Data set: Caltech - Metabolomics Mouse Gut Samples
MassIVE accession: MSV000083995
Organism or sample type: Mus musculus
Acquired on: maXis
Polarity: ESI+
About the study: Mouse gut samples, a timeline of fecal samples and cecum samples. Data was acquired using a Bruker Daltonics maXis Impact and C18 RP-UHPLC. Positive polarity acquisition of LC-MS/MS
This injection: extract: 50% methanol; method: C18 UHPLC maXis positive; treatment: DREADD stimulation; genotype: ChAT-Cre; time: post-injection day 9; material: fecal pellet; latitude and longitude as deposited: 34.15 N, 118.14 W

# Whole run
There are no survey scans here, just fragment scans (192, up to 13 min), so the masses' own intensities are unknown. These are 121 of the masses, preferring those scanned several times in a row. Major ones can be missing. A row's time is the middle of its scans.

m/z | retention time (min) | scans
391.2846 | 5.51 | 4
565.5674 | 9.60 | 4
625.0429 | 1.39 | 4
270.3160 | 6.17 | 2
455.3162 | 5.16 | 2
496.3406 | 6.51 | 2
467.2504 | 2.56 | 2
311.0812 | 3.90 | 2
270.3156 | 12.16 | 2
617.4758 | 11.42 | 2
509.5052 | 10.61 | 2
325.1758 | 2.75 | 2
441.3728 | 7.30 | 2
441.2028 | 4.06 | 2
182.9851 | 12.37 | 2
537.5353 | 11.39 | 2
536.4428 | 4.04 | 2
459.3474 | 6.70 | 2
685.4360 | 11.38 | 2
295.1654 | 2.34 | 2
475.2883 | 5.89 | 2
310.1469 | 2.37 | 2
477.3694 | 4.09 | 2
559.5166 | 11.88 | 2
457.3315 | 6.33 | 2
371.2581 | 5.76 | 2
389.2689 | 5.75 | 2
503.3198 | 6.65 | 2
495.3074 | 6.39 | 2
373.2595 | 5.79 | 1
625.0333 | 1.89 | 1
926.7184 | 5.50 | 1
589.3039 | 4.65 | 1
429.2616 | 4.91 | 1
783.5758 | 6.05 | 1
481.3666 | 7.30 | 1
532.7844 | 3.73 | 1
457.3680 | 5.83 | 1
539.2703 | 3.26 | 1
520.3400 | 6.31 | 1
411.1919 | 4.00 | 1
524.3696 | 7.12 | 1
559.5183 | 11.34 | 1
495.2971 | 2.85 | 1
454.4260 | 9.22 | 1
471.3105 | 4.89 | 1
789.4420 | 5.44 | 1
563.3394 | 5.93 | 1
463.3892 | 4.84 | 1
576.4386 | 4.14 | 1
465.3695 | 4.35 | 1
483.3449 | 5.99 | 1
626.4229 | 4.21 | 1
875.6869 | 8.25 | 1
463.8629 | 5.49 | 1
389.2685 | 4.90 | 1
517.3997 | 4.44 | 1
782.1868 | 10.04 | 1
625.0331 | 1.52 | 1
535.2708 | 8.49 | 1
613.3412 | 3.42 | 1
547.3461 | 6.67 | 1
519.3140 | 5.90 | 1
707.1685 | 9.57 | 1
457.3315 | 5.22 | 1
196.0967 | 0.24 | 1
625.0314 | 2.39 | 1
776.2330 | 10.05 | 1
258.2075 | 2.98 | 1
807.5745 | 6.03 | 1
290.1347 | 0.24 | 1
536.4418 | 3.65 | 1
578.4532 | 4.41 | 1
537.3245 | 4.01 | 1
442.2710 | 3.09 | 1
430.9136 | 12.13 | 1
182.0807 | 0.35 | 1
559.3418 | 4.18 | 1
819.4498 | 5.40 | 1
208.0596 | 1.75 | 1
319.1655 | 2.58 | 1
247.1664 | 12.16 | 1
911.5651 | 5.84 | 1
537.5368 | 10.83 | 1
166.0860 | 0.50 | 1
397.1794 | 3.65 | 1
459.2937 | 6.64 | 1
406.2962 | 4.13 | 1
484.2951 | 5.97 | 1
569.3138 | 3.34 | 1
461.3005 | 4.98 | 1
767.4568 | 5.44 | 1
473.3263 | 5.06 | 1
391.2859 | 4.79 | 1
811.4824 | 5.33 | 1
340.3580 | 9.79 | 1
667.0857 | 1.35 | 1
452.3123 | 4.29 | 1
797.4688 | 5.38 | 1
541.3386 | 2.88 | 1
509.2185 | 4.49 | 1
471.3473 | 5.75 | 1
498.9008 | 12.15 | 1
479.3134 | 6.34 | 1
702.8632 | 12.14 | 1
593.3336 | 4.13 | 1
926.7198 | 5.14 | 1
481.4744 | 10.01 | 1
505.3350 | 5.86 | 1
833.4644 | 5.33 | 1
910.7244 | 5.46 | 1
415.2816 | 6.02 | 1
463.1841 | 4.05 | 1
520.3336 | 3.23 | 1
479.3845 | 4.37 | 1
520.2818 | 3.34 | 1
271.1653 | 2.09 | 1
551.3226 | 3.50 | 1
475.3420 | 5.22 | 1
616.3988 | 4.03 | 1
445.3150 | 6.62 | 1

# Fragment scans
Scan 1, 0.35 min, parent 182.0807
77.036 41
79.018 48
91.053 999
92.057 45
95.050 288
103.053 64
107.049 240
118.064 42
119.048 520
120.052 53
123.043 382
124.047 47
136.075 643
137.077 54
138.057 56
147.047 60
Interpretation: Putatively Tyrosine (C9H11NO3, [M+H]+): NC(Cc1ccc(O)cc1)C(=O)O.
Fragment ions: 136.075 C8H10NO+ tyrosine immonium | 123.043 C7H7O2+ (loss of C2H5NO) | 119.048 C8H7O+ (loss of CH5NO2) | 107.049 C7H7O+ hydroxybenzyl | 91.053 C7H7+ benzyl/tropylium

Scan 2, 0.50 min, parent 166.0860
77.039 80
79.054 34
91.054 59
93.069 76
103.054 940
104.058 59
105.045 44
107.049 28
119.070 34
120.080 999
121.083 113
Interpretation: Level 2: Phenylalanine | C9H11NO2 | [M+H]+ | NC(Cc1ccccc1)C(=O)O.
Fragment ions: 120.080 C8H10N+ phenylalanine immonium | 103.054 C8H7+ (loss of CH5NO2) | 93.069 C7H9+ (loss of C2H3NO2) | 91.054 C7H7+ benzyl/tropylium | 79.054 C6H7+ (loss of C3H5NO2)

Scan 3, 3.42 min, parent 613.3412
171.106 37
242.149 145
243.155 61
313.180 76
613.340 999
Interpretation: [M+Na]+ of C26H54O14; best candidate, uncertain: HO-PEG13-OH, OCCOCCOCCOCCOCCOCCOCCOCCOCCOCCOCCOCCOCCO. (p = 0.66). Likely class: Organooxygen compounds. Another ion of the same compound would help confirm this.
Fragment ions: 613.340 precursor | 313.180 C20H25O3+

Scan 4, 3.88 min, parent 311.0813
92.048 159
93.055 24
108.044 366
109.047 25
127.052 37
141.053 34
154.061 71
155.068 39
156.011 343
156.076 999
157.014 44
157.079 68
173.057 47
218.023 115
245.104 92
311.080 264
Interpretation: [M+H]+ of C12H14N4O4S, probably Sulfadimethoxine, COc1cc(NS(=O)(=O)c2ccc(N)cc2)nc(OC)n1. (p = 0.79). Likely class: Benzene and substituted derivatives.
Ranked candidates for C12H14N4O4S [M+H]+: Sulfadimethoxine, COc1cc(NS(=O)(=O)c2ccc(N)cc2)nc(OC)n1 79% | sulphamoprine, COc1cc(OC)nc(NS(=O)(=O)c2ccc(N)cc2)n1 9% | Sulfadoxine, COc1ncnc(NS(=O)(=O)c2ccc(N)cc2)c1OC 5% | not listed 7%
Fragment ions: 311.080 precursor | 218.023 C6H8N3O4S+ (loss of C6H7N) | 156.076 C6H10N3O2+ | 156.011 C6H6NO2S+ | 154.061 C6H8N3O2+ | 108.044 C6H6NO+ | 92.048 C6H6N+

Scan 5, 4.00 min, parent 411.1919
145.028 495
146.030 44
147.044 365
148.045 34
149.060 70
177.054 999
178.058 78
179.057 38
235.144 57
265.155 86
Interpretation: [M+H]+ of C23H26N2O5, probably COc1cc(C=CC(=O)NCCCCNC(=O)C=Cc2ccc(O)cc2)ccc1O. (p = 0.71).
Ranked candidates for C23H26N2O5 [M+H]+: COc1cc(C=CC(=O)NCCCCNC(=O)C=Cc2ccc(O)cc2)ccc1O 71% | Coumaroyl feruloylputrescine, COc1cc(C=CC(=O)N(CCCCN)C(=O)C=Cc2ccc(O)cc2)ccc1O 4% | not listed 25%
Fragment ions: 235.144 C13H19N2O2+ | 177.054 C10H9O3+ feruloyl acylium | 149.060 C9H9O2+ | 147.044 C9H7O2+ coumaroyl acylium | 145.028 C9H5O2+

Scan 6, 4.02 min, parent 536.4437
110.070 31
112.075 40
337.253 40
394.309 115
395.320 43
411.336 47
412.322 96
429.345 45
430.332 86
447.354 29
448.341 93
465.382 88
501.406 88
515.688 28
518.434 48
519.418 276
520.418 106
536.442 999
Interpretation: Ion C31H58N3O4+, likely [M+H]+ of C31H57N3O4; structure open.

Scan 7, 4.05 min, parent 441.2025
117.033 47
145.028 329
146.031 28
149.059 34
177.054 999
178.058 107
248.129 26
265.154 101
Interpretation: [M+H]+ of Diferuloyl putrescine (C24H28N2O6); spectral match. COc1cc(C=CC(=O)NCCCCNC(=O)C=Cc2ccc(O)c(OC)c2)ccc1O.
Fragment ions: 265.154 C14H21N2O3+ | 177.054 C10H9O3+ feruloyl acylium | 149.059 C9H9O2+ | 145.028 C9H5O2+ | 117.033 C8H5O+

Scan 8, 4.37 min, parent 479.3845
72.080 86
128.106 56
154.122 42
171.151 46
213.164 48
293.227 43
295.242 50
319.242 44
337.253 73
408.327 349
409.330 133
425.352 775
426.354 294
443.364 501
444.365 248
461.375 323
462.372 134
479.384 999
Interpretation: [M+H]+ of C28H50N2O4: Putrescine-CA, CC(CCC(=O)NCCCCN)C1CCC2C3C(O)CC4CC(O)CCC4(C)C3CC(O)C12C, or an isomer much like it.

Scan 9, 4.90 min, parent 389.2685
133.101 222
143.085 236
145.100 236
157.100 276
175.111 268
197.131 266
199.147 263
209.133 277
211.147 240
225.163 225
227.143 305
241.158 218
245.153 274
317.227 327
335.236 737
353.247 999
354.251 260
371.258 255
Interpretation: [M+H-H2O]+ of C24H38O5, probably 7-Ketodeoxycholic acid, CC(CCC(=O)O)C1CCC2C3C(=O)CC4CC(O)CCC4(C)C3CC(O)C12C. (p = 0.74).
Ranked candidates: 7-Ketodeoxycholic acid, CC(CCC(=O)O)C1CCC2C3C(=O)CC4CC(O)CCC4(C)C3CC(O)C12C as [M+H-H2O]+ 74% | 9(11),(5beta)-Cholenic acid-3alpha-ol-12-one, CC(CCC(=O)O)C1CCC2C3CCC4CC(O)CCC4(C)C3=CC(=O)C12C as [M+H]+ 4% | not listed 22%
Fragment ions: 371.258 C24H35O3+ (loss of H2O) | 353.247 C24H33O2+ (loss of 2 H2O) | 335.236 C24H31O+ (loss of 3 H2O) | 245.153 C16H21O2+ | 241.158 C17H21O+ | 227.143 C16H19O+ | 225.163 C17H21+ | 211.147 C16H19+ | 199.147 C15H19+ | 197.131 C15H17+ | 175.111 C12H15O+ | 157.100 C12H13+ | 145.100 C11H13+ | 143.085 C11H11+ | 133.101 C10H13+

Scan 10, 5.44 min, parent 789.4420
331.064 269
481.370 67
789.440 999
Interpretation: [M+Na]+ of C41H66O13; a weak lead is Soyasaponin IV, CC1(C)CC(O)C2(C)CCC3(C)C(=CCC4C5(C)CCC(OC6OC(C(=O)O)C(O)C(O)C6OC6OCC(O)C(O)C6O)C(C)(CO)C5CCC43C)C2C1 or something close to it. A better scan would help confirm this. (p = 0.69).
Ranked candidates for C41H66O13 [M+Na]+: Soyasaponin IV, CC1(C)CC(O)C2(C)CCC3(C)C(=CCC4C5(C)CCC(OC6OC(C(=O)O)C(O)C(O)C6OC6OCC(O)C(O)C6O)C(C)(CO)C5CCC43C)C2C1 19% | not listed 81%
Fragment ions: 789.440 precursor | 481.370 C25H53O8+ | 331.064 C13H15O10+

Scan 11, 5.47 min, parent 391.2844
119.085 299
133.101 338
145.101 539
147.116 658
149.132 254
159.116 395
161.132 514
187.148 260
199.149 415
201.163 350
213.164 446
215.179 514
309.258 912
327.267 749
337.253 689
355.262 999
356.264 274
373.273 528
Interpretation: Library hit: 12-Ketolithocholic acid; C24H38O4; [M+H]+; CC(CCC(=O)O)C1CCC2C3CCC4CC(O)CCC4(C)C3CC(=O)C12C.
Fragment ions: 373.273 C24H37O3+ (loss of H2O) | 355.262 C24H35O2+ (loss of 2 H2O) | 327.267 C23H35O+ (loss of CH2O2 + H2O) | 309.258 C23H33+ | 215.179 C16H23+ | 201.163 C15H21+ | 187.148 C14H19+ | 161.132 C12H17+ | 159.116 C12H15+ | 149.132 C11H17+ | 147.116 C11H15+ | 145.101 C11H13+ | 133.101 C10H13+ | 119.085 C9H11+

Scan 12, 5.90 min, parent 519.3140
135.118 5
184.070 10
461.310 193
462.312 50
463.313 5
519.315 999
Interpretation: [M+Na]+ of C24H48O10; best candidate, uncertain: CCCCCCCCOCCOCCOCCOCCOCCOCCOCCOCC(=O)O. (p = 0.60).
Ranked candidates for C24H48O10 [M+Na]+: CCCCCCCCOCCOCCOCCOCCOCCOCCOCCOCC(=O)O 60% | not listed 40%
Fragment ions: 519.315 precursor | 461.310 C24H45O8+

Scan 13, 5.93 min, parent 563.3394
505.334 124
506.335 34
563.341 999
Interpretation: [M+Na]+ of C26H52O11; best candidate, uncertain: CCCCCCCCOCCOCCOCCOCCOCCOCCOCCOCCOCC(=O)O. A better scan would help confirm this. (p = 0.60).
Ranked candidates for C26H52O11 [M+Na]+: CCCCCCCCOCCOCCOCCOCCOCCOCCOCCOCCOCC(=O)O 60% | not listed 40%

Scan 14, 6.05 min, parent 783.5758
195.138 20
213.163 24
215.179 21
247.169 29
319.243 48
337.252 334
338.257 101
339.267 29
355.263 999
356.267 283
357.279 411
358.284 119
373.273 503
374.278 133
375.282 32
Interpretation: [M+H]+ of C48H78O8; a weak lead is CC(CCC(=O)O)C1CCC2C3C(O)CC4CC(OC(=O)CCC(C)C5CCC6C7C(O)CC8CC(O)CCC8(C)C7CC(O)C56C)CCC4(C)C3CCC12C or something close to it. (p = 0.51).
Ranked candidates for C48H78O8 [M+H]+: CC(CCC(=O)O)C1CCC2C3C(O)CC4CC(OC(=O)CCC(C)C5CCC6C7C(O)CC8CC(O)CCC8(C)C7CC(O)C56C)CCC4(C)C3CCC12C 38% | CC(CCC(=O)OC1CCC2(C)C(C1)CC(O)C1C2CC(O)C2(C)C(C(C)CCC(=O)O)CCC12)C1CCC2C3CCC4CC(O)CCC4(C)C3CC(O)C12C 10% | CC(CCC(=O)OC1CCC2(C)C(C1)CC(O)C1C2CC(O)C2(C)C(C(C)CCC(=O)O)CCC12)C1CCC2C3C(O)CC4CC(O)CCC4(C)C3CCC12C 7% | not listed 45%
Fragment ions: 373.273 C24H37O3+ | 357.279 C24H37O2+ | 355.263 C24H35O2+ | 337.252 C24H33O+

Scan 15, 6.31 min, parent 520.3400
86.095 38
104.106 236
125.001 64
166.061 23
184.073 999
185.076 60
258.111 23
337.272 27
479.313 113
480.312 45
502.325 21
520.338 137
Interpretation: Lipid: LPC 18:2 (C26H50NO7P, [M+H]+).
Fragment ions: 520.338 precursor | 479.313 C24H48O7P+ (loss of C2H3N) | 184.073 C5H15NO4P+ | 104.106 C5H14NO+

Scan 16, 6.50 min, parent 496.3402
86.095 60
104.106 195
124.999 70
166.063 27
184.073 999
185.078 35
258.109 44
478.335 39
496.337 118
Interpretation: Level 3: LPC 16:0 | C24H50NO7P | [M+H]+.
Fragment ions: 496.337 precursor | 258.109 C8H21NO6P+ | 184.073 C5H15NO4P+ | 124.999 C2H6O4P+ | 104.106 C5H14NO+

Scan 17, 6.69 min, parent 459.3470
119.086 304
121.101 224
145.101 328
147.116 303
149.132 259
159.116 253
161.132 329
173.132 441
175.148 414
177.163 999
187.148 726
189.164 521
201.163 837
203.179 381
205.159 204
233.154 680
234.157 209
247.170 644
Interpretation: Ion C29H47O4+, likely [M+H]+ of C29H46O4; structure open. (p = 0.99). Likely class: Prenol lipids.
Fragment ions: 233.154 C15H21O2+ | 205.159 C14H21O+ | 203.179 C15H23+ | 201.163 C15H21+ | 189.164 C14H21+ | 187.148 C14H19+ | 177.163 C13H21+ | 175.148 C13H19+ | 173.132 C13H17+ | 161.132 C12H17+ | 159.116 C12H15+ | 149.132 C11H17+ | 147.116 C11H15+ | 145.101 C11H13+ | 121.101 C9H13+ | 119.086 C9H11+

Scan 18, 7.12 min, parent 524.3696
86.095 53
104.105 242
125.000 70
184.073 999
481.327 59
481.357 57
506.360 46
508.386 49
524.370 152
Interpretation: lysophosphatidylcholine; LPC 18:0; C26H54NO7P; [M+H]+.
Fragment ions: 524.370 precursor | 506.360 C26H53NO6P+ (loss of H2O) | 481.327 C24H50O7P+ (loss of C2H5N) | 184.073 C5H15NO4P+ | 125.000 C2H6O4P+ | 86.095 C5H12N+

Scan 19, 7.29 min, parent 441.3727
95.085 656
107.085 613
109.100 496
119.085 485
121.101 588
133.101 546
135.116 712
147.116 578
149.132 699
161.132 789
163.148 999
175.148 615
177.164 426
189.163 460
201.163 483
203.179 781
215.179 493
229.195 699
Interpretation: C30H48O2, seen as [M+H]+. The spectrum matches Soyaspongenol C, CC1(C)C=CC2(C)CCC3(C)C(=CCC4C5(C)CCC(O)C(C)(CO)C5CCC43C)C2C1 (MSI level 2).
Fragment ions: 229.195 C17H25+ | 215.179 C16H23+ | 203.179 C15H23+ | 201.163 C15H21+ | 189.163 C14H21+ | 177.164 C13H21+ | 175.148 C13H19+ | 163.148 C12H19+ | 161.132 C12H17+ | 149.132 C11H17+ | 147.116 C11H15+ | 135.116 C10H15+ | 133.101 C10H13+ | 121.101 C9H13+ | 119.085 C9H11+ | 109.100 C8H13+ | 107.085 C8H11+ | 95.085 C7H11+

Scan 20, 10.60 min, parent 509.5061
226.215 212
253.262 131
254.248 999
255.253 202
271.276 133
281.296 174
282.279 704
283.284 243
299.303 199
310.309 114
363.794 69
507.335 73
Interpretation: [M+H]+ of C32H64N2O2; a weak lead is N-[2-(tetradecanoylamino)ethyl]hexadecanamide, CCCCCCCCCCCCCCCC(=O)NCCNC(=O)CCCCCCCCCCCCC or something close to it. (p = 0.50). Likely class: Fatty Acyls.
Fragment ions: 310.309 C20H40NO+ | 282.279 C18H36NO+ | 254.248 C16H32NO+ | 253.262 C16H33N2+ | 226.215 C14H28NO+

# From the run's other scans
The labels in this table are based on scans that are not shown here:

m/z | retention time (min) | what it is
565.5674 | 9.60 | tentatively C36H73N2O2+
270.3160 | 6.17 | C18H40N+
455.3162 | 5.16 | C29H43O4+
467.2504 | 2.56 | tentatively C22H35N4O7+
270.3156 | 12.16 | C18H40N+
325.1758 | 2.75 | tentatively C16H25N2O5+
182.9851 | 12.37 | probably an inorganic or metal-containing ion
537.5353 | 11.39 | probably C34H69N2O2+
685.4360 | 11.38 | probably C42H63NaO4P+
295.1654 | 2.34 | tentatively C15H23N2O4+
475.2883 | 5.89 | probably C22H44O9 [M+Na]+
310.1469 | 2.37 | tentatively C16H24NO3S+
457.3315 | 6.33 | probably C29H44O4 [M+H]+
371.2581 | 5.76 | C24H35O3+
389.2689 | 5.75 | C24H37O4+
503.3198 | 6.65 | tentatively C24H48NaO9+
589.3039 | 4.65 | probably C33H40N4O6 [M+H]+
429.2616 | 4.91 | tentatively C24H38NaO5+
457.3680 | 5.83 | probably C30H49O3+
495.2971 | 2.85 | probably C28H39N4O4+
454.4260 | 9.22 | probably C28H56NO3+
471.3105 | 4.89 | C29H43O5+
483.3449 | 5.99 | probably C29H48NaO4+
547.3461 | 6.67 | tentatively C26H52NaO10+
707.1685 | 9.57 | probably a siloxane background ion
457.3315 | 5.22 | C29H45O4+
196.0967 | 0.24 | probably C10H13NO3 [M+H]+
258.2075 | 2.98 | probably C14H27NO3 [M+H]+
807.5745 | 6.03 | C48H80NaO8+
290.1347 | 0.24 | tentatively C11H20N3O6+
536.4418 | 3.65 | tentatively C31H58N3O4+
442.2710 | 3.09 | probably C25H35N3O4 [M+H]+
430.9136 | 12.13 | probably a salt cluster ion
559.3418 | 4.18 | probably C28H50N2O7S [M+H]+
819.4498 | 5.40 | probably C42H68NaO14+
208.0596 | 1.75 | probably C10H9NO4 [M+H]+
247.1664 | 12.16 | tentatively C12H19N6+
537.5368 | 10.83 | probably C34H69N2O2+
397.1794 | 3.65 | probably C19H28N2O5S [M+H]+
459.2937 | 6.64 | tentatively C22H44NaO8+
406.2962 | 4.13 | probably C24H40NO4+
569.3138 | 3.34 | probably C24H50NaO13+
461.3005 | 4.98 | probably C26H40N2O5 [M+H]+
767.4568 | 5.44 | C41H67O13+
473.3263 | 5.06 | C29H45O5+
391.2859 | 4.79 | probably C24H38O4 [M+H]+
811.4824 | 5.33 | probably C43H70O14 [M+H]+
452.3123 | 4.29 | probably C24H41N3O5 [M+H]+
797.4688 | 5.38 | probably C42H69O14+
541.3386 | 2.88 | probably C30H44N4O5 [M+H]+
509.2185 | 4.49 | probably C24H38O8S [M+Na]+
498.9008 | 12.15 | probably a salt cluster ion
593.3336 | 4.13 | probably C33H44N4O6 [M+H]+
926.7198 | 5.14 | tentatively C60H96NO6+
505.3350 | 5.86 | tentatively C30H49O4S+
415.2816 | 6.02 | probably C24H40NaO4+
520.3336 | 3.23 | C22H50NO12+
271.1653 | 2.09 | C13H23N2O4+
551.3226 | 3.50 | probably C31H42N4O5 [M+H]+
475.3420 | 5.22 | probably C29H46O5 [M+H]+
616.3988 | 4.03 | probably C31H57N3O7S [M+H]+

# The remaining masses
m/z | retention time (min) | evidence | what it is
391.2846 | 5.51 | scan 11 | putatively 12-Ketolithocholic acid, C24H38O4 [M+H]+
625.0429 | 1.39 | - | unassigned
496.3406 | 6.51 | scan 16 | LPC 16:0, C24H50NO7P [M+H]+
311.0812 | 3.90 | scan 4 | likely Sulfadimethoxine, C12H14N4O4S [M+H]+, often an added standard
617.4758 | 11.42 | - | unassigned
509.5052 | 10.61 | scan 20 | tentatively N-[2-(tetradecanoylamino)ethyl]hexadecanamide or an isomer, C32H64N2O2 [M+H]+, usually a lab contaminant
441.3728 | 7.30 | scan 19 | putatively Soyaspongenol C, C30H48O2 [M+H]+
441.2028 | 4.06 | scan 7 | putatively Diferuloyl putrescine, C24H28N2O6 [M+H]+
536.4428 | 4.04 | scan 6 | probably C31H57N3O4 [M+H]+
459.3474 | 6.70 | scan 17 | probably C29H46O4 [M+H]+
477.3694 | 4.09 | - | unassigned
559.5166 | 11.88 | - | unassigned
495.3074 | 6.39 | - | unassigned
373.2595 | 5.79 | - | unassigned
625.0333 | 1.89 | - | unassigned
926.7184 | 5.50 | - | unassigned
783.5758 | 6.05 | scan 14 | tentatively CC(CCC(=O)O)C1CCC2C3C(O)CC4CC(OC(=O)CCC(C)C5CCC6C7C(O)CC8CC(O)CCC8(C)C7CC(O)C56C)CCC4(C)C3CCC12C or an isomer, C48H78O8 [M+H]+
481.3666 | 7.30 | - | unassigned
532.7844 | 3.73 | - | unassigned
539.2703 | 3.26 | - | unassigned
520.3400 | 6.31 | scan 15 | LPC 18:2, C26H50NO7P [M+H]+
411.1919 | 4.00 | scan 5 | likely COc1cc(C=CC(=O)NCCCCNC(=O)C=Cc2ccc(O)cc2)ccc1O, C23H26N2O5 [M+H]+
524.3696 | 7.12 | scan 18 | LPC 18:0, C26H54NO7P [M+H]+
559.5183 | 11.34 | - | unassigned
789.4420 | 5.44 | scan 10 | tentatively Soyasaponin IV or an isomer, C41H66O13 [M+Na]+
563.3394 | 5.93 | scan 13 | tentatively CCCCCCCCOCCOCCOCCOCCOCCOCCOCCOCCOCC(=O)O, C26H52O11 [M+Na]+, usually a lab contaminant
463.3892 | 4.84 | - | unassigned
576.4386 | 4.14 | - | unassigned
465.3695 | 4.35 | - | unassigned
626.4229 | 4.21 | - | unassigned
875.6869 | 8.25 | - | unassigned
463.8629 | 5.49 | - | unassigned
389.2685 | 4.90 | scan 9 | likely 7-Ketodeoxycholic acid, C24H38O5 [M+H-H2O]+
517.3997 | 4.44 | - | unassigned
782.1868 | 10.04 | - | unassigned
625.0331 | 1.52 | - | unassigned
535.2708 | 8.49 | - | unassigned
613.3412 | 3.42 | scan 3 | tentatively HO-PEG13-OH, C26H54O14 [M+Na]+, usually a lab contaminant
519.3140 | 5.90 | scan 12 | tentatively CCCCCCCCOCCOCCOCCOCCOCCOCCOCCOCC(=O)O, C24H48O10 [M+Na]+, usually a lab contaminant
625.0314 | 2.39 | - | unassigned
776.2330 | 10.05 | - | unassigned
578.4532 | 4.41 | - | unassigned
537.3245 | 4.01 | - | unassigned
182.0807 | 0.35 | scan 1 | putatively Tyrosine, C9H11NO3 [M+H]+
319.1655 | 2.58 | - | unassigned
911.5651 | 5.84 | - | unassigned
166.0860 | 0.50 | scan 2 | putatively Phenylalanine, C9H11NO2 [M+H]+
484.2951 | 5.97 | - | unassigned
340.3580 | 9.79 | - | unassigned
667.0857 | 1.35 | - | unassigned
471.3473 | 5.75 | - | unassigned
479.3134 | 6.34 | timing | probably [M+Na]+ of the molecule that gives 457.3315 (C29H44O4)
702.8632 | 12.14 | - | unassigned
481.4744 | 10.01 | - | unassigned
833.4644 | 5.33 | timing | probably [M+Na]+ of the molecule that gives 811.4824 (C43H70O14)
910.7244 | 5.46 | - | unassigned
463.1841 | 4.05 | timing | probably [M+Na]+ of the molecule that gives 441.2028 (putatively Diferuloyl putrescine)
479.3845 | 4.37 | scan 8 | likely Putrescine-CA or an isomer, C28H50N2O4 [M+H]+
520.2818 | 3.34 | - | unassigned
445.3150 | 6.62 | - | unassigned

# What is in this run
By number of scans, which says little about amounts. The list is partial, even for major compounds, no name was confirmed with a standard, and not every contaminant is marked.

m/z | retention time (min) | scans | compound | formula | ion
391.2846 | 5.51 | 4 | putatively 12-Ketolithocholic acid | C24H38O4 | [M+H]+
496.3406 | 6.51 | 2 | LPC 16:0 | C24H50NO7P | [M+H]+
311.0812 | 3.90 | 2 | likely Sulfadimethoxine, often an added standard | C12H14N4O4S | [M+H]+
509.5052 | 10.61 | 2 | tentatively N-[2-(tetradecanoylamino)ethyl]hexadecanamide or an isomer, usually a lab contaminant | C32H64N2O2 | [M+H]+
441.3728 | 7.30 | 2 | putatively Soyaspongenol C | C30H48O2 | [M+H]+
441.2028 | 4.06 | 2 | putatively Diferuloyl putrescine | C24H28N2O6 | [M+H]+
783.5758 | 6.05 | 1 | tentatively CC(CCC(=O)O)C1CCC2C3C(O)CC4CC(OC(=O)CCC(C)C5CCC6C7C(O)CC8CC(O)CCC8(C)C7CC(O)C56C)CCC4(C)C3CCC12C or an isomer | C48H78O8 | [M+H]+
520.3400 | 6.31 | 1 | LPC 18:2 | C26H50NO7P | [M+H]+
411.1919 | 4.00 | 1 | likely COc1cc(C=CC(=O)NCCCCNC(=O)C=Cc2ccc(O)cc2)ccc1O | C23H26N2O5 | [M+H]+
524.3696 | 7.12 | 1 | LPC 18:0 | C26H54NO7P | [M+H]+
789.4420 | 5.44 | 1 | tentatively Soyasaponin IV or an isomer | C41H66O13 | [M+Na]+
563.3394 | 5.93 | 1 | tentatively CCCCCCCCOCCOCCOCCOCCOCCOCCOCCOCCOCC(=O)O, usually a lab contaminant | C26H52O11 | [M+Na]+
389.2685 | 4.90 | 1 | likely 7-Ketodeoxycholic acid | C24H38O5 | [M+H-H2O]+
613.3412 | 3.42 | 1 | tentatively HO-PEG13-OH, usually a lab contaminant | C26H54O14 | [M+Na]+
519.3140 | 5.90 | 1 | tentatively CCCCCCCCOCCOCCOCCOCCOCCOCCOCCOCC(=O)O, usually a lab contaminant | C24H48O10 | [M+Na]+
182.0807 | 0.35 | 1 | putatively Tyrosine | C9H11NO3 | [M+H]+
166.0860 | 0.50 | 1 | putatively Phenylalanine | C9H11NO2 | [M+H]+
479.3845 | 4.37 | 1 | likely Putrescine-CA or an isomer | C28H50N2O4 | [M+H]+